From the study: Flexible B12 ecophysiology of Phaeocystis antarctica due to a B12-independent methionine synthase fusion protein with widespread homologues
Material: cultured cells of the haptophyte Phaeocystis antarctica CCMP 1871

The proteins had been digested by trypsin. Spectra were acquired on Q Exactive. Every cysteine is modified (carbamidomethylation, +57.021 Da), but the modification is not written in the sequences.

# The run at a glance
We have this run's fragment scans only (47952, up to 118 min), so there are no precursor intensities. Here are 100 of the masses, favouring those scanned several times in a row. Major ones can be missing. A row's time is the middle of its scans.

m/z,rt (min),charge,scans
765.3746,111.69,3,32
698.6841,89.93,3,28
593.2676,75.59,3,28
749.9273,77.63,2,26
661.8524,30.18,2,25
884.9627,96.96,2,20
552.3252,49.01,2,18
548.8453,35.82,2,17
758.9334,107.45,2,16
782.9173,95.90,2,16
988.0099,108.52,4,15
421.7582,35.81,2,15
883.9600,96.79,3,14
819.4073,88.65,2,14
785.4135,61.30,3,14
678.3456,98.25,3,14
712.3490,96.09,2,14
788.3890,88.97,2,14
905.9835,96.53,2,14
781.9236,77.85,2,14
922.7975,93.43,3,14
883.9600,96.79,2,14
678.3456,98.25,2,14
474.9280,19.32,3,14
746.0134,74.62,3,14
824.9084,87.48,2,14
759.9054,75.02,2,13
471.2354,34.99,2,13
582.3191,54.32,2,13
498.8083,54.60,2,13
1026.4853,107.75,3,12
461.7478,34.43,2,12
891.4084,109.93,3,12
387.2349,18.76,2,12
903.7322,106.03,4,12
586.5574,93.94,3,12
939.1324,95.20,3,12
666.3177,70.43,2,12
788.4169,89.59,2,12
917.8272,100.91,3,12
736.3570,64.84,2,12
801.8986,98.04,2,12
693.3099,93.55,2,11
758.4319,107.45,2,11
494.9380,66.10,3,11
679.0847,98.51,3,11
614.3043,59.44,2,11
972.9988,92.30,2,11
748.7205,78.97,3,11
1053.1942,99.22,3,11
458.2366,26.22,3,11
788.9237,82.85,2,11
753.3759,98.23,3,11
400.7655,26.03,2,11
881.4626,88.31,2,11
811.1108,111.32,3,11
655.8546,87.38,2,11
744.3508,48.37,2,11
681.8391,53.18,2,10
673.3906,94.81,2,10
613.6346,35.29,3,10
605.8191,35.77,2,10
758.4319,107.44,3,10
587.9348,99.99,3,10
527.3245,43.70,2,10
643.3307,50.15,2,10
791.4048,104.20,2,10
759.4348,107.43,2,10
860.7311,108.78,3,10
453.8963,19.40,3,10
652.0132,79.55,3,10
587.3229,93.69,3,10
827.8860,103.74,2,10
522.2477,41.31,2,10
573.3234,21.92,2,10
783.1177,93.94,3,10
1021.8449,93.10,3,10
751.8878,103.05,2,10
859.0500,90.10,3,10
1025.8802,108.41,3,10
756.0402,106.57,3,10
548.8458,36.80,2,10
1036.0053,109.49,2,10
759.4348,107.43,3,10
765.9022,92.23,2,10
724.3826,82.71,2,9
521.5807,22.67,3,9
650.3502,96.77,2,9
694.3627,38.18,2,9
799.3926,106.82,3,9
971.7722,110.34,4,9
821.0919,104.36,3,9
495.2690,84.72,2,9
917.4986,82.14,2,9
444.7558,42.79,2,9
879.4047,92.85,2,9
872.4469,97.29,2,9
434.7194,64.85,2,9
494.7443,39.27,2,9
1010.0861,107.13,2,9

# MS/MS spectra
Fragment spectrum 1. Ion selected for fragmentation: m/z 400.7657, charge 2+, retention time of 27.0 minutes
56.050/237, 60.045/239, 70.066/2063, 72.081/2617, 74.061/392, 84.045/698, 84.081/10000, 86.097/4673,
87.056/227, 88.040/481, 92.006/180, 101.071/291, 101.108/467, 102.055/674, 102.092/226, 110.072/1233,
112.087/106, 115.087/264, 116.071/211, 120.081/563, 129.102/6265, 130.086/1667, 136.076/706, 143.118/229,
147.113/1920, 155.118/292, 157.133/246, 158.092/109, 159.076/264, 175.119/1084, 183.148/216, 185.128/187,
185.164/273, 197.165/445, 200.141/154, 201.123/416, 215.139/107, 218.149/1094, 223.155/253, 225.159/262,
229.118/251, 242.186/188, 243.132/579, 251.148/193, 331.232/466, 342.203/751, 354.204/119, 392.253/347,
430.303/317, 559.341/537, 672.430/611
Peptide: KLEVLAK - 99%
Source protein: Phosphoglycerate kinase (PANT1444_LOCUS16923, A0A7S0F4H3)
Matched peaks:
56.050/237 (?), 60.045/239 (?), 70.066/2063 (?), 72.081/2617 (imm. V), 74.061/392 (?), 84.045/698 (imm. E-H2O), 84.081/10000 (imm. K-NH3), 86.097/4673 (imm. L/I),
87.056/227 (?), 88.040/481 (?), 92.006/180 (?), 101.071/291 (?), 101.108/467 (a1), 102.055/674 (imm. E), 102.092/226 (?), 110.072/1233 (?),
112.087/106 (?), 115.087/264 (?), 116.071/211 (?), 120.081/563 (?), 129.102/6265 (y1-H2O), 130.086/1667 (y1-NH3), 136.076/706 (?), 143.118/229 (?),
147.113/1920 (y1), 155.118/292 (?), 157.133/246 (?), 158.092/109 (?), 159.076/264 (?), 175.119/1084 (?), 183.148/216 (?), 185.128/187 (?),
185.164/273 (?), 197.165/445 (?), 200.141/154 (y2-H2O), 201.123/416 (y2-NH3), 215.139/107 (?), 218.149/1094 (y2), 223.155/253 (?), 225.159/262 (b2-NH3),
229.118/251 (?), 242.186/188 (b2), 243.132/579 (?), 251.148/193 (?), 331.232/466 (y3), 342.203/751 (int LEV), 354.204/119 (b3-NH3), 392.253/347 (prec-NH3 2+),
430.303/317 (y4), 559.341/537 (y5), 672.430/611 (y6)

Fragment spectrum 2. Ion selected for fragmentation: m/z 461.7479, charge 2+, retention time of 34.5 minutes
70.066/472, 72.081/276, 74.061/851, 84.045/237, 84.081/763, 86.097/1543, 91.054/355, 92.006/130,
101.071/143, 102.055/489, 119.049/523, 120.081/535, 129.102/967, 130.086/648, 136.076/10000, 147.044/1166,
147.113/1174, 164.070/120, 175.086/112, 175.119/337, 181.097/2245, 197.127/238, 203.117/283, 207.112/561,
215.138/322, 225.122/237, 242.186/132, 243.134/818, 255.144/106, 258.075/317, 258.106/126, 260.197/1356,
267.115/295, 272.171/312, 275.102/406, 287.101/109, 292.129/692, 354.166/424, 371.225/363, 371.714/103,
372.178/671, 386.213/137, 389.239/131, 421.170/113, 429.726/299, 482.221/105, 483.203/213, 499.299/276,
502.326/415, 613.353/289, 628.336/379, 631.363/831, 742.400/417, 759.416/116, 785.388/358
Peptide: YQEIEIK - 50% / YQELEIK - 50%
Leucine and isoleucine cannot be told apart here.
Source protein: Uncharacterized protein (PANT1444_LOCUS8497, A0A7S0HFU8)
Matched peaks (best match):
70.066/472 (?), 72.081/276 (?), 74.061/851 (?), 84.045/237 (imm. E-H2O), 84.081/763 (imm. K-NH3), 86.097/1543 (imm. L/I), 91.054/355 (?), 92.006/130 (?),
101.071/143 (imm. Q), 102.055/489 (imm. E), 119.049/523 (?), 120.081/535 (?), 129.102/967 (y1-H2O), 130.086/648 (y1-NH3), 136.076/10000 (imm. Y), 147.044/1166 (?),
147.113/1174 (y1), 164.070/120 (?), 175.086/112 (?), 175.119/337 (?), 181.097/2245 (?), 197.127/238 (?), 203.117/283 (?), 207.112/561 (?),
215.138/322 (int EI-CO), 225.122/237 (int EI-H2O), 242.186/132 (y2-H2O), 243.134/818 (int EI), 255.144/106 (?), 258.075/317 (?), 258.106/126 (int QE), 260.197/1356 (y2),
267.115/295 (?), 272.171/312 (?), 275.102/406 (b2-NH3), 287.101/109 (?), 292.129/692 (b2), 354.166/424 (int EIE-H2O), 371.225/363 (y3-H2O), 371.714/103 (?),
372.178/671 (int EIE), 386.213/137 (?), 389.239/131 (y3), 421.170/113 (b3), 429.726/299 (?), 482.221/105 (?), 483.203/213 (?), 499.299/276 (?),
502.326/415 (y4), 613.353/289 (y5-H2O), 628.336/379 (?), 631.363/831 (y5), 742.400/417 (y6-NH3), 759.416/116 (y6), 785.388/358 (?)

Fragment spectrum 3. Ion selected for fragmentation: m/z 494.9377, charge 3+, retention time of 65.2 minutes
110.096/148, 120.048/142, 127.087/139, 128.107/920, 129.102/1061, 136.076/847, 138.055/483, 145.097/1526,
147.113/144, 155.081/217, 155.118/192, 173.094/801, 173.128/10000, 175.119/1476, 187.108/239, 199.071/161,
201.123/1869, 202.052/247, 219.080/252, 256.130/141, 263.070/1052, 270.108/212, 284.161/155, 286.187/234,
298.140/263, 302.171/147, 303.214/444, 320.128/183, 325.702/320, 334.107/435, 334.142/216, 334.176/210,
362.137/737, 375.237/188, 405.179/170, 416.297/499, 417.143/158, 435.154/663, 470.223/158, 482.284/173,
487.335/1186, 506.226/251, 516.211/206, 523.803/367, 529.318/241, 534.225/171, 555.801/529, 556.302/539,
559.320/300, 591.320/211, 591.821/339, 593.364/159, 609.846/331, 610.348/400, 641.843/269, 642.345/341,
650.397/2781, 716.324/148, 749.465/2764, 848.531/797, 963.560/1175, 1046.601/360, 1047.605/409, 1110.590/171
Peptide: TVTAM[Oxidation]DVVYALKR - 99%
Source protein: Histone H4 (PANT1444_LOCUS17313, A0A7S0NAG5)
Matched peaks:
110.096/148 (?), 120.048/142 (?), 127.087/139 (?), 128.107/920 (?), 129.102/1061 (?), 136.076/847 (imm. Y), 138.055/483 (?), 145.097/1526 (int TA-CO),
147.113/144 (?), 155.081/217 (int TA-H2O), 155.118/192 (?), 173.094/801 (int TA), 173.128/10000 (a2), 175.119/1476 (y1), 187.108/239 (?), 199.071/161 (?),
201.123/1869 (b2), 202.052/247 (?), 219.080/252 (int AM[Oxidation]), 256.130/141 (?), 263.070/1052 (int M[Oxidation]D), 270.108/212 (?), 284.161/155 (b3-H2O), 286.187/234 (y2-NH3),
298.140/263 (?), 302.171/147 (b3), 303.214/444 (y2), 320.128/183 (int TAM[Oxidation]), 325.702/320 (y5 2+), 334.107/435 (int AM[Oxidation]D), 334.142/216 (?), 334.176/210 (int VYA),
362.137/737 (int M[Oxidation]DV), 375.237/188 (y6 2+), 405.179/170 (?), 416.297/499 (y3), 417.143/158 (?), 435.154/663 (int TAM[Oxidation]D), 470.223/158 (?), 482.284/173 (y8 2+),
487.335/1186 (y4), 506.226/251 (?), 516.211/206 (?), 523.803/367 (y9-CH4SO 2+), 529.318/241 (?), 534.225/171 (?), 555.801/529 (y9 2+), 556.302/539 (y9 2+ iso1),
559.320/300 (y10-CH4SO 2+), 591.320/211 (y10 2+), 591.821/339 (?), 593.364/159 (?), 609.846/331 (y11-CH4SO 2+), 610.348/400 (y11-CH4SO 2+ iso1), 641.843/269 (y11 2+), 642.345/341 (y11 2+ iso1),
650.397/2781 (y5), 716.324/148 (b7-H2O), 749.465/2764 (y6), 848.531/797 (y7), 963.560/1175 (y8), 1046.601/360 (y9-CH4SO), 1047.605/409 (y9-CH4SO iso1), 1110.590/171 (y9)

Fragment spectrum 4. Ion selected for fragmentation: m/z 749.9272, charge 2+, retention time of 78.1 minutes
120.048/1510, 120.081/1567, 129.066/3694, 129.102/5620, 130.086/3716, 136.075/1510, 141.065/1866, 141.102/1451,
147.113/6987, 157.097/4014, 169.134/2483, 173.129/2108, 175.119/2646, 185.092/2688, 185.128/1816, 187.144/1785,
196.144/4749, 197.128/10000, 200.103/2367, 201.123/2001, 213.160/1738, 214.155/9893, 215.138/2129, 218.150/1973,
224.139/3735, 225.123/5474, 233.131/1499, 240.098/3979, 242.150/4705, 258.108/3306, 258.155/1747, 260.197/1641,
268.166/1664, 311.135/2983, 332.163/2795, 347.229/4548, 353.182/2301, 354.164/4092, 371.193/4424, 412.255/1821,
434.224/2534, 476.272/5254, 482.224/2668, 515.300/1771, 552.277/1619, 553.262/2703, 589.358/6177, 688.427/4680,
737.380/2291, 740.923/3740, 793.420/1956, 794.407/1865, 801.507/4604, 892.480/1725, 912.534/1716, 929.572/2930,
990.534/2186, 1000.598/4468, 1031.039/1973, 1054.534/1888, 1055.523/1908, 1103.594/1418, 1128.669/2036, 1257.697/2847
Peptide: QLEQAQLVIESIK - 99%
Source protein: ATP synthase CF0 B subunit (atpF, G9FIC4)
Matched peaks:
120.048/1510 (?), 120.081/1567 (?), 129.066/3694 (?), 129.102/5620 (y1-H2O), 130.086/3716 (y1-NH3), 136.075/1510 (?), 141.065/1866 (?), 141.102/1451 (?),
147.113/6987 (y1), 157.097/4014 (?), 169.134/2483 (?), 173.129/2108 (int SI-CO), 175.119/2646 (?), 185.092/2688 (?), 185.128/1816 (?), 187.144/1785 (?),
196.144/4749 (?), 197.128/10000 (?), 200.103/2367 (int QA), 201.123/2001 (int SI), 213.160/1738 (int LV), 214.155/9893 (a2), 215.138/2129 (?), 218.150/1973 (?),
224.139/3735 (b2-H2O), 225.123/5474 (b2-NH3), 233.131/1499 (?), 240.098/3979 (int EQ-H2O), 242.150/4705 (b2), 258.108/3306 (int EQ), 258.155/1747 (?), 260.197/1641 (y2),
268.166/1664 (?), 311.135/2983 (?), 332.163/2795 (?), 347.229/4548 (y3), 353.182/2301 (b3-H2O), 354.164/4092 (b3-NH3), 371.193/4424 (b3), 412.255/1821 (int AQLV),
434.224/2534 (?), 476.272/5254 (y4), 482.224/2668 (b4-NH3), 515.300/1771 (?), 552.277/1619 (b5-H2O), 553.262/2703 (b5-NH3), 589.358/6177 (y5), 688.427/4680 (y6),
737.380/2291 (?), 740.923/3740 (prec-H2O 2+), 793.420/1956 (b7-H2O), 794.407/1865 (b7-NH3), 801.507/4604 (y7), 892.480/1725 (b8-H2O), 912.534/1716 (y8-NH3), 929.572/2930 (y8),
990.534/2186 (?), 1000.598/4468 (y9), 1031.039/1973 (?), 1054.534/1888 (?), 1055.523/1908 (?), 1103.594/1418 (?), 1128.669/2036 (y10), 1257.697/2847 (y11)

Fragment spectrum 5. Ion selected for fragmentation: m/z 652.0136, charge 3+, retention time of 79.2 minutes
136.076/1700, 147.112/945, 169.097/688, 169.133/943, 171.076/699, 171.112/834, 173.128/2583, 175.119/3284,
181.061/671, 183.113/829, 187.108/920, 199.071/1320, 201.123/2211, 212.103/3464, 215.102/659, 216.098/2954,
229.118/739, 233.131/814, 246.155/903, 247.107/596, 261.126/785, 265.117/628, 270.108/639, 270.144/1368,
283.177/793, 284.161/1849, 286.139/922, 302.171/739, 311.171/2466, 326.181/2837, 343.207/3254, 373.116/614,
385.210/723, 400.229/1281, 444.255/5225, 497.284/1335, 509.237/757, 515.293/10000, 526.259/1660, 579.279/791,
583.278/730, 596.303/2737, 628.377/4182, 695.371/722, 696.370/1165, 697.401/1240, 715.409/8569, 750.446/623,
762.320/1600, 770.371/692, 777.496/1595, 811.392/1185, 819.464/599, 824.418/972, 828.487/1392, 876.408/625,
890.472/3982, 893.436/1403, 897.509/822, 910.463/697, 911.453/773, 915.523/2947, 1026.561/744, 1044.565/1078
Peptide: TNPNVGLDVESLSLATPAR - 99%
Source protein: Photosystem II cytochrome c550 (psbV, G9FI61)
Matched peaks:
136.076/1700 (?), 147.112/945 (?), 169.097/688 (int PA), 169.133/943 (?), 171.076/699 (?), 171.112/834 (int GL), 173.128/2583 (int SL-CO), 175.119/3284 (y1),
181.061/671 (?), 183.113/829 (int SL-H2O), 187.108/920 (int DV-CO), 199.071/1320 (b2-NH3), 201.123/2211 (int SL), 212.103/3464 (int NP), 215.102/659 (int DV), 216.098/2954 (b2),
229.118/739 (int LD), 233.131/814 (?), 246.155/903 (y2), 247.107/596 (?), 261.126/785 (?), 265.117/628 (?), 270.108/639 (?), 270.144/1368 (int ATP),
283.177/793 (?), 284.161/1849 (?), 286.139/922 (int GLD), 302.171/739 (?), 311.171/2466 (int PNV), 326.181/2837 (y3-NH3), 343.207/3254 (y3), 373.116/614 (?),
385.210/723 (int VGLD), 400.229/1281 (?), 444.255/5225 (y4), 497.284/1335 (y5-H2O), 509.237/757 (b5-NH3), 515.293/10000 (y5), 526.259/1660 (b5), 579.279/791 (?),
583.278/730 (b6), 596.303/2737 (int PNVGLD), 628.377/4182 (y6), 695.371/722 (?), 696.370/1165 (b7), 697.401/1240 (y7-H2O), 715.409/8569 (y7), 750.446/623 (?),
762.320/1600 (?), 770.371/692 (?), 777.496/1595 (?), 811.392/1185 (b8), 819.464/599 (?), 824.418/972 (?), 828.487/1392 (y8), 876.408/625 (?),
890.472/3982 (?), 893.436/1403 (b9-NH3), 897.509/822 (y9-H2O), 910.463/697 (b9), 911.453/773 (?), 915.523/2947 (y9), 1026.561/744 (y10-H2O), 1044.565/1078 (y10)

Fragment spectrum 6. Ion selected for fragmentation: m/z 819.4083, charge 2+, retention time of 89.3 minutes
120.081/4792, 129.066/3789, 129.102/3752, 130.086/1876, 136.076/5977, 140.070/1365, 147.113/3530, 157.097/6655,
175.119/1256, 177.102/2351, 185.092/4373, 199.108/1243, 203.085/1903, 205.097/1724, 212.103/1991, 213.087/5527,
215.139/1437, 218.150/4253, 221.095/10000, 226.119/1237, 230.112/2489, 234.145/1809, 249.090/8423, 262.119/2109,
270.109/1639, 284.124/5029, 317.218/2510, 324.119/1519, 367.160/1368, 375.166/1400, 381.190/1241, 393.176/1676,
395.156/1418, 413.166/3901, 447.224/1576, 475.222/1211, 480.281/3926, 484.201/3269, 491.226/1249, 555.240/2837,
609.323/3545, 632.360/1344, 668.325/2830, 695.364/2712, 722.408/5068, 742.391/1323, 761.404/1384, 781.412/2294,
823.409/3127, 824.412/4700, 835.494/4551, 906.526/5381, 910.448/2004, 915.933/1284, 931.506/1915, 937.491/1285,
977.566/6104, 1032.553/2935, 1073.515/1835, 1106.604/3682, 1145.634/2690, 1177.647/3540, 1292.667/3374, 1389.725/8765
Peptide: M[Oxidation]TPDAEAALLEYVAK - 99%
Source protein: CbbX (cbbX, G9FI56)
Matched peaks:
120.081/4792 (?), 129.066/3789 (?), 129.102/3752 (y1-H2O), 130.086/1876 (y1-NH3), 136.076/5977 (imm. Y), 140.070/1365 (?), 147.113/3530 (y1), 157.097/6655 (?),
175.119/1256 (?), 177.102/2351 (?), 185.092/4373 (b2-CH4SO), 199.108/1243 (int TP), 203.085/1903 (?), 205.097/1724 (?), 212.103/1991 (?), 213.087/5527 (int PD),
215.139/1437 (?), 218.150/4253 (y2), 221.095/10000 (a2), 226.119/1237 (?), 230.112/2489 (?), 234.145/1809 (?), 249.090/8423 (b2), 262.119/2109 (?),
270.109/1639 (?), 284.124/5029 (int PDA), 317.218/2510 (y3), 324.119/1519 (?), 367.160/1368 (?), 375.166/1400 (?), 381.190/1241 (?), 393.176/1676 (?),
395.156/1418 (?), 413.166/3901 (int PDAE), 447.224/1576 (?), 475.222/1211 (?), 480.281/3926 (y4), 484.201/3269 (int PDAEA), 491.226/1249 (?), 555.240/2837 (int PDAEAA),
609.323/3545 (y5), 632.360/1344 (?), 668.325/2830 (?), 695.364/2712 (y13 2+), 722.408/5068 (y6), 742.391/1323 (?), 761.404/1384 (?), 781.412/2294 (?),
823.409/3127 (?), 824.412/4700 (?), 835.494/4551 (y7), 906.526/5381 (y8), 910.448/2004 (?), 915.933/1284 (?), 931.506/1915 (?), 937.491/1285 (?),
977.566/6104 (y9), 1032.553/2935 (?), 1073.515/1835 (?), 1106.604/3682 (y10), 1145.634/2690 (?), 1177.647/3540 (y11), 1292.667/3374 (y12), 1389.725/8765 (y13)
Apparently also in the isolation window: QTYVLTGIEGDLISK (2+), giving b2 230.112, y2 234.145, b3 393.176, y6 632.360, y7 761.404, y9 931.506, y10 1032.553, y11 1145.634

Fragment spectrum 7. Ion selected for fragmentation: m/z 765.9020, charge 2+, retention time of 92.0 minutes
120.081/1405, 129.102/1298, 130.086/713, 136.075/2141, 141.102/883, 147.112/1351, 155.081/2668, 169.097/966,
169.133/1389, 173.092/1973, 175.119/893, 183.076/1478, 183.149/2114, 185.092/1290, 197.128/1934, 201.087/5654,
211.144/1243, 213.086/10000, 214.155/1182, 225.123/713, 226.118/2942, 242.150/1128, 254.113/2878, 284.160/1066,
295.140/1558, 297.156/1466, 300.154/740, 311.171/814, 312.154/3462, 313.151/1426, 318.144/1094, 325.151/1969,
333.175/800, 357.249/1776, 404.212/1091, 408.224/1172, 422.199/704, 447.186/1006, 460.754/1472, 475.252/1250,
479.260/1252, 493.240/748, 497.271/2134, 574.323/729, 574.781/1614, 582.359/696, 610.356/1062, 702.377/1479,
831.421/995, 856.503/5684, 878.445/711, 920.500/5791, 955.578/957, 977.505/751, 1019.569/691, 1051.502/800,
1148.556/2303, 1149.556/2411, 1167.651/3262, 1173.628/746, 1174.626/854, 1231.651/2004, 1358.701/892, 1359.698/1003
Peptide: EAVPDVPFQM[Oxidation]LLR - 90%
Source protein: Pyruvate carboxylase (PANT1444_LOCUS3709, A0A7S0HFK9)
Matched peaks:
120.081/1405 (imm. F), 129.102/1298 (?), 130.086/713 (?), 136.075/2141 (?), 141.102/883 (?), 147.112/1351 (?), 155.081/2668 (?), 169.097/966 (?),
169.133/1389 (?), 173.092/1973 (a2), 175.119/893 (y1), 183.076/1478 (b2-H2O), 183.149/2114 (?), 185.092/1290 (?), 197.128/1934 (?), 201.087/5654 (b2),
211.144/1243 (?), 213.086/10000 (?), 214.155/1182 (?), 225.123/713 (?), 226.118/2942 (?), 242.150/1128 (?), 254.113/2878 (?), 284.160/1066 (?),
295.140/1558 (?), 297.156/1466 (?), 300.154/740 (b3), 311.171/814 (?), 312.154/3462 (?), 313.151/1426 (?), 318.144/1094 (?), 325.151/1969 (?),
333.175/800 (?), 357.249/1776 (?), 404.212/1091 (?), 408.224/1172 (?), 422.199/704 (?), 447.186/1006 (?), 460.754/1472 (y7 2+), 475.252/1250 (?),
479.260/1252 (?), 493.240/748 (?), 497.271/2134 (?), 574.323/729 (?), 574.781/1614 (?), 582.359/696 (?), 610.356/1062 (?), 702.377/1479 (?),
831.421/995 (?), 856.503/5684 (y7-CH4SO), 878.445/711 (?), 920.500/5791 (y7), 955.578/957 (y8-CH4SO), 977.505/751 (?), 1019.569/691 (y8), 1051.502/800 (?),
1148.556/2303 (?), 1149.556/2411 (?), 1167.651/3262 (y10-CH4SO), 1173.628/746 (?), 1174.626/854 (?), 1231.651/2004 (y10), 1358.701/892 (?), 1359.698/1003 (?)
Apparently also in the isolation window: QLNPVVGYWDPLK (2+), giving y1 147.112, b2 242.150, y3 357.249, y7 878.445, y8 977.505, y10 1173.628

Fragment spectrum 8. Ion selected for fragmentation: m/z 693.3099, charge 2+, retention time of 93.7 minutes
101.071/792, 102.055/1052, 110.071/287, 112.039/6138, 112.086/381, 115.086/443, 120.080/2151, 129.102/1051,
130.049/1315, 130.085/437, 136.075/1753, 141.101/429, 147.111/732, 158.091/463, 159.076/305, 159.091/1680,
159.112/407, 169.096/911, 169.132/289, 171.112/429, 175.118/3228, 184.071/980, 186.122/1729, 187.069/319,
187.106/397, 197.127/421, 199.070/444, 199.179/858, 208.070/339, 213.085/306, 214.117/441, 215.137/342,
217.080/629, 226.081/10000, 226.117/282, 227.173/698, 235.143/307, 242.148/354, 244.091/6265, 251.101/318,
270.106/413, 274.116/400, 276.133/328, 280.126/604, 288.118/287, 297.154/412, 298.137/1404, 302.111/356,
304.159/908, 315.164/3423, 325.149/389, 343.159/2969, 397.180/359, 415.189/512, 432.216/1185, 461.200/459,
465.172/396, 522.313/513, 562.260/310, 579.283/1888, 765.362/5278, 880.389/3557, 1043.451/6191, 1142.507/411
Peptide: [Acetyl]-SNVYDWFQER - 99%
Source protein: Cytochrome b6 (petB, G9FI88)
Matched peaks:
101.071/792 (imm. Q), 102.055/1052 (a1), 110.071/287 (?), 112.039/6138 (?), 112.086/381 (imm. R-NH3), 115.086/443 (?), 120.080/2151 (imm. F), 129.102/1051 (?),
130.049/1315 (b1), 130.085/437 (?), 136.075/1753 (imm. Y), 141.101/429 (?), 147.111/732 (?), 158.091/463 (y1-NH3), 159.076/305 (?), 159.091/1680 (imm. W),
159.112/407 (?), 169.096/911 (?), 169.132/289 (?), 171.112/429 (?), 175.118/3228 (y1), 184.071/980 (?), 186.122/1729 (int NV-CO), 187.069/319 (?),
187.106/397 (?), 197.127/421 (?), 199.070/444 (?), 199.179/858 (?), 208.070/339 (?), 213.085/306 (?), 214.117/441 (int NV), 215.137/342 (?),
217.080/629 (?), 226.081/10000 (b2-H2O), 226.117/282 (?), 227.173/698 (?), 235.143/307 (?), 242.148/354 (?), 244.091/6265 (b2), 251.101/318 (?),
270.106/413 (?), 274.116/400 (int DW-CO), 276.133/328 (int FQ), 280.126/604 (?), 288.118/287 (?), 297.154/412 (?), 298.137/1404 (?), 302.111/356 (int DW),
304.159/908 (y2), 315.164/3423 (a3), 325.149/389 (b3-H2O), 343.159/2969 (b3), 397.180/359 (?), 415.189/512 (y3-NH3), 432.216/1185 (y3), 461.200/459 (?),
465.172/396 (int YDW), 522.313/513 (?), 562.260/310 (y4-NH3), 579.283/1888 (y4), 765.362/5278 (y5), 880.389/3557 (y6), 1043.451/6191 (y7), 1142.507/411 (?)

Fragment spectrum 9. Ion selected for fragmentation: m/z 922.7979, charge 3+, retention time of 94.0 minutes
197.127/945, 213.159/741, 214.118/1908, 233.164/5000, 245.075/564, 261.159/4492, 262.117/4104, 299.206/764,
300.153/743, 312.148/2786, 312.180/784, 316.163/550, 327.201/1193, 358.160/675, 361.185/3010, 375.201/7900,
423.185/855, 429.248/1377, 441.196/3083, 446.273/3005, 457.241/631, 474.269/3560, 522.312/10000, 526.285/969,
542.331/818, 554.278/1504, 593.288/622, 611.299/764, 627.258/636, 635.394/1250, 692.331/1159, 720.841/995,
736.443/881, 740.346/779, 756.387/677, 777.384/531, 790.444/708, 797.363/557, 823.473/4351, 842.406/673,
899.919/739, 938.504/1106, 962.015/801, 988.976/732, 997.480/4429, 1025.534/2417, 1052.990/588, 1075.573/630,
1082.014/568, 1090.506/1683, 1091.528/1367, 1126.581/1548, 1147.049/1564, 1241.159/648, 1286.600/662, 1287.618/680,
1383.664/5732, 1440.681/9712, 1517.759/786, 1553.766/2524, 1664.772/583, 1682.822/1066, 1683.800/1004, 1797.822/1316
Peptide: IFNVLGEPVDELGPCTSDSTLPIHR - 99%
Source protein: ATP synthase subunit beta (atpB, G9FI98)
Matched peaks:
197.127/945 (int PV), 213.159/741 (int VL), 214.118/1908 (int NV), 233.164/5000 (a2), 245.075/564 (int DE), 261.159/4492 (b2), 262.117/4104 (int FN), 299.206/764 (?),
300.153/743 (int LGE), 312.148/2786 (?), 312.180/784 (y2), 316.163/550 (?), 327.201/1193 (int NVL), 358.160/675 (int DEL), 361.185/3010 (int FNV), 375.201/7900 (b3),
423.185/855 (?), 429.248/1377 (?), 441.196/3083 (int EPVD), 446.273/3005 (a4), 457.241/631 (b4-NH3), 474.269/3560 (b4), 522.312/10000 (y4), 526.285/969 (?),
542.331/818 (?), 554.278/1504 (int PVDEL), 593.288/622 (?), 611.299/764 (int PVDELG), 627.258/636 (?), 635.394/1250 (y5), 692.331/1159 (y12 2+), 720.841/995 (y13 2+),
736.443/881 (y6), 740.346/779 (?), 756.387/677 (b7-NH3), 777.384/531 (y14 2+), 790.444/708 (?), 797.363/557 (?), 823.473/4351 (y7), 842.406/673 (?),
899.919/739 (?), 938.504/1106 (y8), 962.015/801 (?), 988.976/732 (y18-NH3 2+), 997.480/4429 (y18 2+), 1025.534/2417 (y9), 1052.990/588 (y19-H2O 2+), 1075.573/630 (?),
1082.014/568 (?), 1090.506/1683 (y20 2+), 1091.528/1367 (?), 1126.581/1548 (y10), 1147.049/1564 (y21 2+), 1241.159/648 (?), 1286.600/662 (y11), 1287.618/680 (b24-H2O 2+),
1383.664/5732 (y12), 1440.681/9712 (y13), 1517.759/786 (?), 1553.766/2524 (y14), 1664.772/583 (?), 1682.822/1066 (y15), 1683.800/1004 (?), 1797.822/1316 (y16)

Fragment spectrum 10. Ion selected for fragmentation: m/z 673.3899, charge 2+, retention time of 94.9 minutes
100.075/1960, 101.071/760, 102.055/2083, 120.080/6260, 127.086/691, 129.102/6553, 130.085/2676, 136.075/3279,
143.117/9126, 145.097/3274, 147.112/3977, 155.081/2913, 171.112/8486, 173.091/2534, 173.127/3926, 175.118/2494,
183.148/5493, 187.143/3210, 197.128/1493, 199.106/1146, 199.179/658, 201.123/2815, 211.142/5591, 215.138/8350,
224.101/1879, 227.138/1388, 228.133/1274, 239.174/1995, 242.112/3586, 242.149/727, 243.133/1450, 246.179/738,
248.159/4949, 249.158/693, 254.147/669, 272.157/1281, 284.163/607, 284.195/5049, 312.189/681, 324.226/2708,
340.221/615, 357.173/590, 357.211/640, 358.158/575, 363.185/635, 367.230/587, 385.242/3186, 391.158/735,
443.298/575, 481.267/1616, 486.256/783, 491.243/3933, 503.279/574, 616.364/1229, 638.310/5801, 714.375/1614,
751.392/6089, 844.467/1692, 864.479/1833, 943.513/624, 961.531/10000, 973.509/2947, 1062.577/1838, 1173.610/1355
Peptide: GLLTPIIFGADTK - 99%
Source protein: Acetyltransferase component of pyruvate dehydrogenase complex (PANT1444_LOCUS9103, A0A7S0EIA6)
Matched peaks:
100.075/1960 (?), 101.071/760 (?), 102.055/2083 (?), 120.080/6260 (imm. F), 127.086/691 (?), 129.102/6553 (y1-H2O), 130.085/2676 (y1-NH3), 136.075/3279 (?),
143.117/9126 (a2), 145.097/3274 (?), 147.112/3977 (y1), 155.081/2913 (?), 171.112/8486 (b2), 173.091/2534 (?), 173.127/3926 (?), 175.118/2494 (?),
183.148/5493 (int PI-CO), 187.143/3210 (int LT-CO), 197.128/1493 (int LT-H2O), 199.106/1146 (int TP), 199.179/658 (?), 201.123/2815 (?), 211.142/5591 (int PI), 215.138/8350 (int LT),
224.101/1879 (?), 227.138/1388 (?), 228.133/1274 (?), 239.174/1995 (?), 242.112/3586 (?), 242.149/727 (?), 243.133/1450 (?), 246.179/738 (?),
248.159/4949 (y2), 249.158/693 (?), 254.147/669 (?), 272.157/1281 (?), 284.163/607 (?), 284.195/5049 (b3), 312.189/681 (int LTP), 324.226/2708 (int PII),
340.221/615 (?), 357.173/590 (?), 357.211/640 (?), 358.158/575 (?), 363.185/635 (y3), 367.230/587 (b4-H2O), 385.242/3186 (b4), 391.158/735 (int FGAD),
443.298/575 (?), 481.267/1616 (y9 2+), 486.256/783 (?), 491.243/3933 (y5), 503.279/574 (?), 616.364/1229 (?), 638.310/5801 (y6), 714.375/1614 (?),
751.392/6089 (y7), 844.467/1692 (?), 864.479/1833 (y8), 943.513/624 (y9-H2O), 961.531/10000 (y9), 973.509/2947 (?), 1062.577/1838 (y10), 1173.610/1355 (?)

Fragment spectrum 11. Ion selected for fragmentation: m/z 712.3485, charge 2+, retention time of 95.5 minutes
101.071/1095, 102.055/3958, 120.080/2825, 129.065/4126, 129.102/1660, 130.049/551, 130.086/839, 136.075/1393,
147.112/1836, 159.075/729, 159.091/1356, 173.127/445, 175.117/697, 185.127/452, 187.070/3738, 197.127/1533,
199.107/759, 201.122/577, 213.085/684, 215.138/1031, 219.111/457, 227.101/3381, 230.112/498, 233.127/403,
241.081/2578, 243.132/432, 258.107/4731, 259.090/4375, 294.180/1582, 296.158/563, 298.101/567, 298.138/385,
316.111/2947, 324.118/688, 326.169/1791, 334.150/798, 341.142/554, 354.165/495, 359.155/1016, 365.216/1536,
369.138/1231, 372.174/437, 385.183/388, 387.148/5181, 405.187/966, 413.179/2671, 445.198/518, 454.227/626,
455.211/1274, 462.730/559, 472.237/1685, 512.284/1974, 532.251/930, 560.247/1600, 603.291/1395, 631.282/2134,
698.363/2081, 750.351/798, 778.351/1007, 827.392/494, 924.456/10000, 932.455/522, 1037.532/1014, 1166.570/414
Peptide: AGEEIPEWFAFK - 99%
Source protein: Sulphate adenylyltransferase catalytic domain-containing protein (PANT1444_LOCUS11597, A0A7S0EPR6)
Matched peaks:
101.071/1095 (a2), 102.055/3958 (imm. E), 120.080/2825 (imm. F), 129.065/4126 (b2), 129.102/1660 (y1-H2O), 130.049/551 (?), 130.086/839 (y1-NH3), 136.075/1393 (?),
147.112/1836 (y1), 159.075/729 (int GE-CO), 159.091/1356 (imm. W), 173.127/445 (?), 175.117/697 (?), 185.127/452 (?), 187.070/3738 (int GE), 197.127/1533 (?),
199.107/759 (int PE-CO), 201.122/577 (?), 213.085/684 (?), 215.138/1031 (int EI-CO), 219.111/457 (int FA), 227.101/3381 (int PE), 230.112/498 (a3), 233.127/403 (?),
241.081/2578 (int EE-H2O), 243.132/432 (int EI), 258.107/4731 (b3), 259.090/4375 (int EE), 294.180/1582 (y2), 296.158/563 (?), 298.101/567 (int GEE-H2O), 298.138/385 (?),
316.111/2947 (int GEE), 324.118/688 (?), 326.169/1791 (?), 334.150/798 (int WF), 341.142/554 (?), 354.165/495 (int EEI-H2O), 359.155/1016 (a4), 365.216/1536 (y3),
369.138/1231 (b4-H2O), 372.174/437 (int EEI), 385.183/388 (?), 387.148/5181 (b4), 405.187/966 (int WFA), 413.179/2671 (int PEW), 445.198/518 (?), 454.227/626 (?),
455.211/1274 (?), 462.730/559 (y7 2+), 472.237/1685 (?), 512.284/1974 (y4), 532.251/930 (?), 560.247/1600 (int PEWF), 603.291/1395 (?), 631.282/2134 (int PEWFA),
698.363/2081 (y5), 750.351/798 (?), 778.351/1007 (int PEWFAF), 827.392/494 (?), 924.456/10000 (y7), 932.455/522 (?), 1037.532/1014 (y8), 1166.570/414 (?)

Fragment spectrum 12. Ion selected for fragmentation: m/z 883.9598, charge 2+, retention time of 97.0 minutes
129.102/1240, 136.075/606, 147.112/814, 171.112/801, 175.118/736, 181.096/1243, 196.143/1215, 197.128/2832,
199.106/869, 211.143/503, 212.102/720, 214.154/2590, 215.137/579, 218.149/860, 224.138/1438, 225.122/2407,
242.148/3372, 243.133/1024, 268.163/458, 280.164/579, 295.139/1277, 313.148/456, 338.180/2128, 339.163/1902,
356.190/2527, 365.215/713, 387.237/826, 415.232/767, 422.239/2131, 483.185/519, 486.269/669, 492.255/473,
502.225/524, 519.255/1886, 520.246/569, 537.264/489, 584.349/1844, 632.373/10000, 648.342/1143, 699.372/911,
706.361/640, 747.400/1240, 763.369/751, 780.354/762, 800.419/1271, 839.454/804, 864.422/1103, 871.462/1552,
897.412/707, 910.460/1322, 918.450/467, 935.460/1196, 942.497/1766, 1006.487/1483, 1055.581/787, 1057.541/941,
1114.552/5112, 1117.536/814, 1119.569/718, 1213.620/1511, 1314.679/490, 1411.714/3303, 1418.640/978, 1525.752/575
Peptide: QLNPTVGFYDPLGFAK - 99%
Source protein: Chlorophyll a-b binding protein, chloroplastic (PANT1444_LOCUS19389, A0A7S0I1Q4)
Matched peaks:
129.102/1240 (y1-H2O), 136.075/606 (imm. Y), 147.112/814 (y1), 171.112/801 (int LG), 175.118/736 (?), 181.096/1243 (int PT-H2O), 196.143/1215 (?), 197.128/2832 (?),
199.106/869 (int PT), 211.143/503 (int PL), 212.102/720 (int NP), 214.154/2590 (a2), 215.137/579 (?), 218.149/860 (y2), 224.138/1438 (b2-H2O), 225.122/2407 (b2-NH3),
242.148/3372 (b2), 243.133/1024 (?), 268.163/458 (int PLG), 280.164/579 (?), 295.139/1277 (int NPT-H2O), 313.148/456 (int NPT), 338.180/2128 (b3-H2O), 339.163/1902 (b3-NH3),
356.190/2527 (b3), 365.215/713 (y3), 387.237/826 (?), 415.232/767 (int PLGF), 422.239/2131 (y4), 483.185/519 (int GFYD), 486.269/669 (int PLGFA), 492.255/473 (?),
502.225/524 (?), 519.255/1886 (?), 520.246/569 (?), 537.264/489 (b5-NH3), 584.349/1844 (?), 632.373/10000 (y6), 648.342/1143 (?), 699.372/911 (?),
706.361/640 (y13 2+), 747.400/1240 (y7), 763.369/751 (?), 780.354/762 (?), 800.419/1271 (?), 839.454/804 (?), 864.422/1103 (?), 871.462/1552 (?),
897.412/707 (?), 910.460/1322 (y8), 918.450/467 (?), 935.460/1196 (?), 942.497/1766 (?), 1006.487/1483 (?), 1055.581/787 (?), 1057.541/941 (?),
1114.552/5112 (y10), 1117.536/814 (b10-H2O), 1119.569/718 (?), 1213.620/1511 (y11), 1314.679/490 (?), 1411.714/3303 (y13), 1418.640/978 (?), 1525.752/575 (y14)

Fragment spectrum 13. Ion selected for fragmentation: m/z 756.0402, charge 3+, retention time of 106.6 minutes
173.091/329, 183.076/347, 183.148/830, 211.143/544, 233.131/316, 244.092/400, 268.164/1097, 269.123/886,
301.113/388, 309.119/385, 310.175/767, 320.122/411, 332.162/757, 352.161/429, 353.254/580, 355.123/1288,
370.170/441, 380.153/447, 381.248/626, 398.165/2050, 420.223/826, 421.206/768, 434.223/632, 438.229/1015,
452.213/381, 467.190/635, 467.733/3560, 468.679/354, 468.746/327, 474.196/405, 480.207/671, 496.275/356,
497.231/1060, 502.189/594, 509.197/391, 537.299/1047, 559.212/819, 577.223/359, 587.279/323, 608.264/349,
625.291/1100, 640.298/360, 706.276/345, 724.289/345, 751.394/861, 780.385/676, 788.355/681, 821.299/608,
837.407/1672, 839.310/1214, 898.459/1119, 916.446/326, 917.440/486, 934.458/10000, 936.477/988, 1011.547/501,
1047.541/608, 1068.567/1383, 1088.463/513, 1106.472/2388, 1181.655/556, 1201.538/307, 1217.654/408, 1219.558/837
Peptide: EAGDFGFDPLGLLPGNEVQYK - 99%
Source protein: Chlorophyll a-b binding protein, chloroplastic (PANT1444_LOCUS4099, A0A7S0E8X2)
Matched peaks:
173.091/329 (a2), 183.076/347 (b2-H2O), 183.148/830 (int PL-CO), 211.143/544 (int PL), 233.131/316 (?), 244.092/400 (int NE), 268.164/1097 (int PLG), 269.123/886 (int PGN),
301.113/388 (int GNE), 309.119/385 (?), 310.175/767 (y2), 320.122/411 (int GDF), 332.162/757 (?), 352.161/429 (int FGF), 353.254/580 (?), 355.123/1288 (b4-H2O),
370.170/441 (?), 380.153/447 (?), 381.248/626 (int PLGL), 398.165/2050 (int PGNE), 420.223/826 (y3-H2O), 421.206/768 (y3-NH3), 434.223/632 (?), 438.229/1015 (y3),
452.213/381 (?), 467.190/635 (int DFGF), 467.733/3560 (y8 2+), 468.679/354 (?), 468.746/327 (?), 474.196/405 (?), 480.207/671 (?), 496.275/356 (?),
497.231/1060 (int PGNEV), 502.189/594 (b5-H2O), 509.197/391 (?), 537.299/1047 (y4), 559.212/819 (b6-H2O), 577.223/359 (b6), 587.279/323 (?), 608.264/349 (?),
625.291/1100 (int PGNEVQ), 640.298/360 (?), 706.276/345 (b7-H2O), 724.289/345 (b7), 751.394/861 (?), 780.385/676 (y6), 788.355/681 (?), 821.299/608 (b8-H2O),
837.407/1672 (y7), 839.310/1214 (b8), 898.459/1119 (?), 916.446/326 (y8-H2O), 917.440/486 (y8-NH3), 934.458/10000 (y8), 936.477/988 (?), 1011.547/501 (?),
1047.541/608 (y9), 1068.567/1383 (?), 1088.463/513 (b11-H2O), 1106.472/2388 (b11), 1181.655/556 (?), 1201.538/307 (b12-H2O), 1217.654/408 (y11), 1219.558/837 (b12)
Apparently also in the isolation window: LAM[Oxidation]IGIFGFLAESK (2+), giving b3 332.162, y4 434.223, y7 751.394, y8 898.459, y9 1011.547, y10 1068.567, y11 1181.655

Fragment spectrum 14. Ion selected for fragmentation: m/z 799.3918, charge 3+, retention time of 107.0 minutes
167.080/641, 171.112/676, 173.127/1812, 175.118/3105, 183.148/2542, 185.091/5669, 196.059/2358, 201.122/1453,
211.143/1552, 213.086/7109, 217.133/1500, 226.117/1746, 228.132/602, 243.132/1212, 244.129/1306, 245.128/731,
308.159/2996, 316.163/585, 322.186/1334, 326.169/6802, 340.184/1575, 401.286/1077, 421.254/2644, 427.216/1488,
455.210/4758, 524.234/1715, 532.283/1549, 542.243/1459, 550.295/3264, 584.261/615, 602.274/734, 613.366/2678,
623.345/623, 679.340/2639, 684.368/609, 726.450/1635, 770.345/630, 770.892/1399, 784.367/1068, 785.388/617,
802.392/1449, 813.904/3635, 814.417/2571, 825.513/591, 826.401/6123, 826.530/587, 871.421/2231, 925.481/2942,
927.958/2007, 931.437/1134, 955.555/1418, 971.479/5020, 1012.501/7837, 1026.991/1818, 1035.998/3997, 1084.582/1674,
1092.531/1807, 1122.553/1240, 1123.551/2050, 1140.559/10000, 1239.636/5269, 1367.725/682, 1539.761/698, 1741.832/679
Peptide: DPLESIDSGDKVQSVFEEVFR - 99%
Source protein: Mg-protoporphyrin IX chelatase (chlI, G9FIB3)
Matched peaks:
167.080/641 (?), 171.112/676 (?), 173.127/1812 (int SI-CO), 175.118/3105 (y1), 183.148/2542 (int PL-CO), 185.091/5669 (a2), 196.059/2358 (?), 201.122/1453 (int SI),
211.143/1552 (int PL), 213.086/7109 (b2), 217.133/1500 (?), 226.117/1746 (?), 228.132/602 (int VQ), 243.132/1212 (int LE), 244.129/1306 (int DK), 245.128/731 (?),
308.159/2996 (b3-H2O), 316.163/585 (?), 322.186/1334 (y2), 326.169/6802 (b3), 340.184/1575 (int PLE), 401.286/1077 (?), 421.254/2644 (y3), 427.216/1488 (a4),
455.210/4758 (b4), 524.234/1715 (b5-H2O), 532.283/1549 (y4-H2O), 542.243/1459 (b5), 550.295/3264 (y4), 584.261/615 (?), 602.274/734 (?), 613.366/2678 (?),
623.345/623 (?), 679.340/2639 (y5), 684.368/609 (y11 2+), 726.450/1635 (?), 770.345/630 (b7), 770.892/1399 (?), 784.367/1068 (?), 785.388/617 (?),
802.392/1449 (?), 813.904/3635 (y14 2+), 814.417/2571 (?), 825.513/591 (?), 826.401/6123 (y6), 826.530/587 (?), 871.421/2231 (y15 2+), 925.481/2942 (y7),
927.958/2007 (y16 2+), 931.437/1134 (?), 955.555/1418 (?), 971.479/5020 (y17 2+), 1012.501/7837 (y8), 1026.991/1818 (y18-H2O 2+), 1035.998/3997 (y18 2+), 1084.582/1674 (?),
1092.531/1807 (y19 2+), 1122.553/1240 (y9-H2O), 1123.551/2050 (y9-NH3), 1140.559/10000 (y9), 1239.636/5269 (y10), 1367.725/682 (y11), 1539.761/698 (y13), 1741.832/679 (y15)

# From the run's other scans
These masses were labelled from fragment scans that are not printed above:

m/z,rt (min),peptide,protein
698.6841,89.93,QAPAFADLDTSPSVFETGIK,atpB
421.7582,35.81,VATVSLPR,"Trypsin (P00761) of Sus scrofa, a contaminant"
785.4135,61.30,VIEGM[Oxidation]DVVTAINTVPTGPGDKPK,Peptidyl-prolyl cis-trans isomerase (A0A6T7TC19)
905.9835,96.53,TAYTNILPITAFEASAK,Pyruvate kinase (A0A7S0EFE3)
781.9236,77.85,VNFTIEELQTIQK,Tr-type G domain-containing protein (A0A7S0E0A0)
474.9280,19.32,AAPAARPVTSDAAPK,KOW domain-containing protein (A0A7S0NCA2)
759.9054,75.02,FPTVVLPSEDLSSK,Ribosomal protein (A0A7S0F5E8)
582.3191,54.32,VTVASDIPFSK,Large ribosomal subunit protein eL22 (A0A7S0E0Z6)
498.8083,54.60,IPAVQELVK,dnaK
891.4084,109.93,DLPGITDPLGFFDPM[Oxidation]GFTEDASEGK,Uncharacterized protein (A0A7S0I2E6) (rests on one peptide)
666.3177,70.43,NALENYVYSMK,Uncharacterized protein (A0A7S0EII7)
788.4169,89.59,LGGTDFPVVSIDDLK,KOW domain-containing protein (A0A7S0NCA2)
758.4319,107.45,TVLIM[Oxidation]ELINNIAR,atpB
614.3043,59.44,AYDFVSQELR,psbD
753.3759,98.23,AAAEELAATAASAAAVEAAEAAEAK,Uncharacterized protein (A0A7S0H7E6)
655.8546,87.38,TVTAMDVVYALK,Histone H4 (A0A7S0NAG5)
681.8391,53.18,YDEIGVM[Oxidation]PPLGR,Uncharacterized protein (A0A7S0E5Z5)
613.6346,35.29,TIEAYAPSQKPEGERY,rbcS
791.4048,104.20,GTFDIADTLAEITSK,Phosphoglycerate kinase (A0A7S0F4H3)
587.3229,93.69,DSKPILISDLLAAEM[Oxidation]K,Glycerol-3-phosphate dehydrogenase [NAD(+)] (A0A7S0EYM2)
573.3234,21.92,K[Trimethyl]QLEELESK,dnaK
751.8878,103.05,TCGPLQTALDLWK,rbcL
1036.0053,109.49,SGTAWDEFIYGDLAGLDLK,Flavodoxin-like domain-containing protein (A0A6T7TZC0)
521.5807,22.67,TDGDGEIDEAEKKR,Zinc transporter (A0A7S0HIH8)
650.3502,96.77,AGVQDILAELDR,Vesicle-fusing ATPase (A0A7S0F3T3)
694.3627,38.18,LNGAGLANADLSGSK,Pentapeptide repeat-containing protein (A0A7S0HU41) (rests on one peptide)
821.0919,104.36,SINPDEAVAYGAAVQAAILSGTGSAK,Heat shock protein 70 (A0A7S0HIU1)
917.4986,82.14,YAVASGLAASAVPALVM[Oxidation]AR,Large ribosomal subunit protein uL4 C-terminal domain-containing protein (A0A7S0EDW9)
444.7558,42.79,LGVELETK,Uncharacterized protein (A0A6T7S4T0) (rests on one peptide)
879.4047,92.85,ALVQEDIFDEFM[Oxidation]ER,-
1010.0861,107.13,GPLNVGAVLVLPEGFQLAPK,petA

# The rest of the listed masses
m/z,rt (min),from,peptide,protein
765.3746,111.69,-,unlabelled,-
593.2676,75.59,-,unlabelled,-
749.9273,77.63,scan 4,QLEQAQLVIESIK,atpF
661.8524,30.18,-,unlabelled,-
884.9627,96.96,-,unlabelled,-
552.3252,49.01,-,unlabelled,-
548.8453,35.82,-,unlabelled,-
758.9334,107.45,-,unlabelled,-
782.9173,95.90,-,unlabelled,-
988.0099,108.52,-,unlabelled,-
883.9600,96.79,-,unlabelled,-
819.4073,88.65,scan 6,M[Oxidation]TPDAEAALLEYVAK,cbbX
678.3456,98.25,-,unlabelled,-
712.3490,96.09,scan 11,AGEEIPEWFAFK,Sulphate adenylyltransferase catalytic domain-containing protein (A0A7S0EPR6)
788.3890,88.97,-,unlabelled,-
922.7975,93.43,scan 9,IFNVLGEPVDELGPCTSDSTLPIHR,atpB
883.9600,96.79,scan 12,QLNPTVGFYDPLGFAK,"Chlorophyll a-b binding protein, chloroplastic (A0A7S0I1Q4)"
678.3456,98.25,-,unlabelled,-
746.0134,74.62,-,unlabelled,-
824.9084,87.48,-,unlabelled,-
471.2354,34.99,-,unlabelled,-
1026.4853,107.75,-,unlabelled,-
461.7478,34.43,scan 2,YQEIEIK (I or L uncertain),Uncharacterized protein (A0A7S0HFU8)
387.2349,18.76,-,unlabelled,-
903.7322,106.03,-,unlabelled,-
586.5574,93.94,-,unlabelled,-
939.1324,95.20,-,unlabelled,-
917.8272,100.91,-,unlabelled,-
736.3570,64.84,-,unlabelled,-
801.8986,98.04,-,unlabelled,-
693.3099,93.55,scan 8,[Acetyl]-SNVYDWFQER,petB
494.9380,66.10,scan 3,TVTAM[Oxidation]DVVYALKR,Histone H4 (A0A7S0NAG5)
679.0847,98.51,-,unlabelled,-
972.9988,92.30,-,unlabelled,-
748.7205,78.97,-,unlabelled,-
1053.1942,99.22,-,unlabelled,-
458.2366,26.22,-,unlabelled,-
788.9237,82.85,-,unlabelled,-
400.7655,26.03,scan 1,KLEVLAK,Phosphoglycerate kinase (A0A7S0F4H3)
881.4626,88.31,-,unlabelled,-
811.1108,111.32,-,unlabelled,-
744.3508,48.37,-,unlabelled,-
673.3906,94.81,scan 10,GLLTPIIFGADTK,Acetyltransferase component of pyruvate dehydrogenase complex (A0A7S0EIA6)
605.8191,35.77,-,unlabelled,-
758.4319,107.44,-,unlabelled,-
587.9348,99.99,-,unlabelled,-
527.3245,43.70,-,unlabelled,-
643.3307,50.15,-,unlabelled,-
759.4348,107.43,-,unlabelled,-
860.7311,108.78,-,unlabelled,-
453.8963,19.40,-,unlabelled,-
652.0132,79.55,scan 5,TNPNVGLDVESLSLATPAR,psbV
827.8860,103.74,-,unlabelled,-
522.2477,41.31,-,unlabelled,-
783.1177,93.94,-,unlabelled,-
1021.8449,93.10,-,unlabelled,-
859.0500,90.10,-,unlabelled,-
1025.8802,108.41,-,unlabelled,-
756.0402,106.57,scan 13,EAGDFGFDPLGLLPGNEVQYK,"Chlorophyll a-b binding protein, chloroplastic (A0A7S0E8X2)"
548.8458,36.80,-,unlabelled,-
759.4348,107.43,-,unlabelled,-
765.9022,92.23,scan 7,EAVPDVPFQM[Oxidation]LLR,Pyruvate carboxylase (A0A7S0HFK9)
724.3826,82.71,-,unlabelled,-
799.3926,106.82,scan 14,DPLESIDSGDKVQSVFEEVFR,chlI
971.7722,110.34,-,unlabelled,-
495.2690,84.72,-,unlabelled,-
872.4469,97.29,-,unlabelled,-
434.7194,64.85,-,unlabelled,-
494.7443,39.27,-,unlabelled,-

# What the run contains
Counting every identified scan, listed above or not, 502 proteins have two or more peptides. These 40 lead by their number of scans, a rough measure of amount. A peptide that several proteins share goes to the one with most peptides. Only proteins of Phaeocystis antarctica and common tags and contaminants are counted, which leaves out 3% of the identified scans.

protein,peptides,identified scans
"Histone H4 (PANT1444_LOCUS17313, A0A7S0NAG5)",14,652
"Ribulose bisphosphate carboxylase large chain (rbcL, G9FID8)",18,529
"Uncharacterized protein (PANT1444_LOCUS8548, A0A7S0EII7)",27,470
"Photosystem II CP47 reaction center protein (psbB, G9FIA1)",21,435
"Multifunctional fusion protein (rbcS, G9FID9)",19,422
"ATP synthase subunit beta (atpB, G9FI98)",23,360
"Elongation factor Tu (tufA, G9FI86)",16,334
"Tr-type G domain-containing protein (PANT1444_LOCUS10410, A0A7S0ELL7)",17,297
"ATP synthase subunit alpha (atpA, G9FIC2)",21,274
"ATP synthase subunit beta (PANT1444_LOCUS20575, A0A7S0I4T9)",23,270
"Chaperone protein DnaK (dnaK, G9FI63)",27,266
"Uncharacterized protein (PANT1444_LOCUS10839, A0A7S0EMT2)",18,256
"Pyruvate carboxylase (PANT1444_LOCUS3709, A0A7S0HFK9)",34,234
"Phosphoglycerate kinase (PANT1444_LOCUS16923, A0A7S0F4H3)",21,222
"Actin (PANT1444_LOCUS18605, A0A6T7U5C1)",14,192
"Uncharacterized protein (PANT1444_LOCUS14350, A0A7S0EX36)",10,191
"Trypsin (P00761, Sus scrofa), a common contaminant",5,190
"Large ribosomal subunit protein uL4 C-terminal domain-containing protein (PANT1444_LOCUS7470, A0A7S0EDW9)",16,180
"Photosystem II CP43 reaction center protein (psbC, G9FIC1)",8,161
"Clp protease ATP binding subunit (clpC, G9FI96)",21,146
"Uncharacterized protein (PANT1444_LOCUS4317, A0A7S0E5Z5)",15,145
"ATP synthase subunit alpha (PANT1444_LOCUS12578, A0A7S0HS29)",17,143
"Small ribosomal subunit protein eS1 (PANT1444_LOCUS15629, A0A7S0HQA3)",7,137
"Uncharacterized protein (PANT1444_LOCUS13076, A0A7S0EXK0)",10,131
"EF-hand domain-containing protein (PANT1444_LOCUS20961, A0A7S0I581)",7,130
"Histidine kinase/HSP90-like ATPase domain-containing protein (PANT1444_LOCUS2762, A0A6T7NR60)",17,127
"Mg-protoporphyrin IX chelatase (chlI, G9FIB3)",14,124
"Chlorophyll a-b binding protein, chloroplastic (PANT1444_LOCUS19392, A0A7S0I1P5)",9,123
"Ubiquitin-like domain-containing protein (PANT1444_LOCUS7827, A0A7S0HKS1)",3,119
"40S ribosomal protein S4 (PANT1444_LOCUS15742, A0A7S0F2Y9)",10,117
"60S ribosomal protein L13 (PANT1444_LOCUS20532, A0A7S0I4P0)",7,117
"Histone H3 (PANT1444_LOCUS19764, A0A7S0NEQ0)",5,114
"ATP synthase CF1 delta subunit (atpD, G9FIC3)",11,112
"Ribosomal protein L2 C-terminal domain-containing protein (PANT1444_LOCUS7450, A0A7S0EFU0)",9,106
"Photosystem II D2 protein (psbD, G9FIC0)",7,100
"CbbX (cbbX, G9FI56)",7,100
"Uncharacterized protein (PANT1444_LOCUS8833, A0A7S0EL28)",10,99
"Sulfate adenylyltransferase (PANT1444_LOCUS11596, A0A7S0HQS1)",10,93
"VCBS repeat-containing protein (PANT1444_LOCUS15376, A0A7S0EZN5)",8,91
"Large ribosomal subunit protein uL23 N-terminal domain-containing protein (PANT1444_LOCUS4976, A0A7S0E9A1)",7,89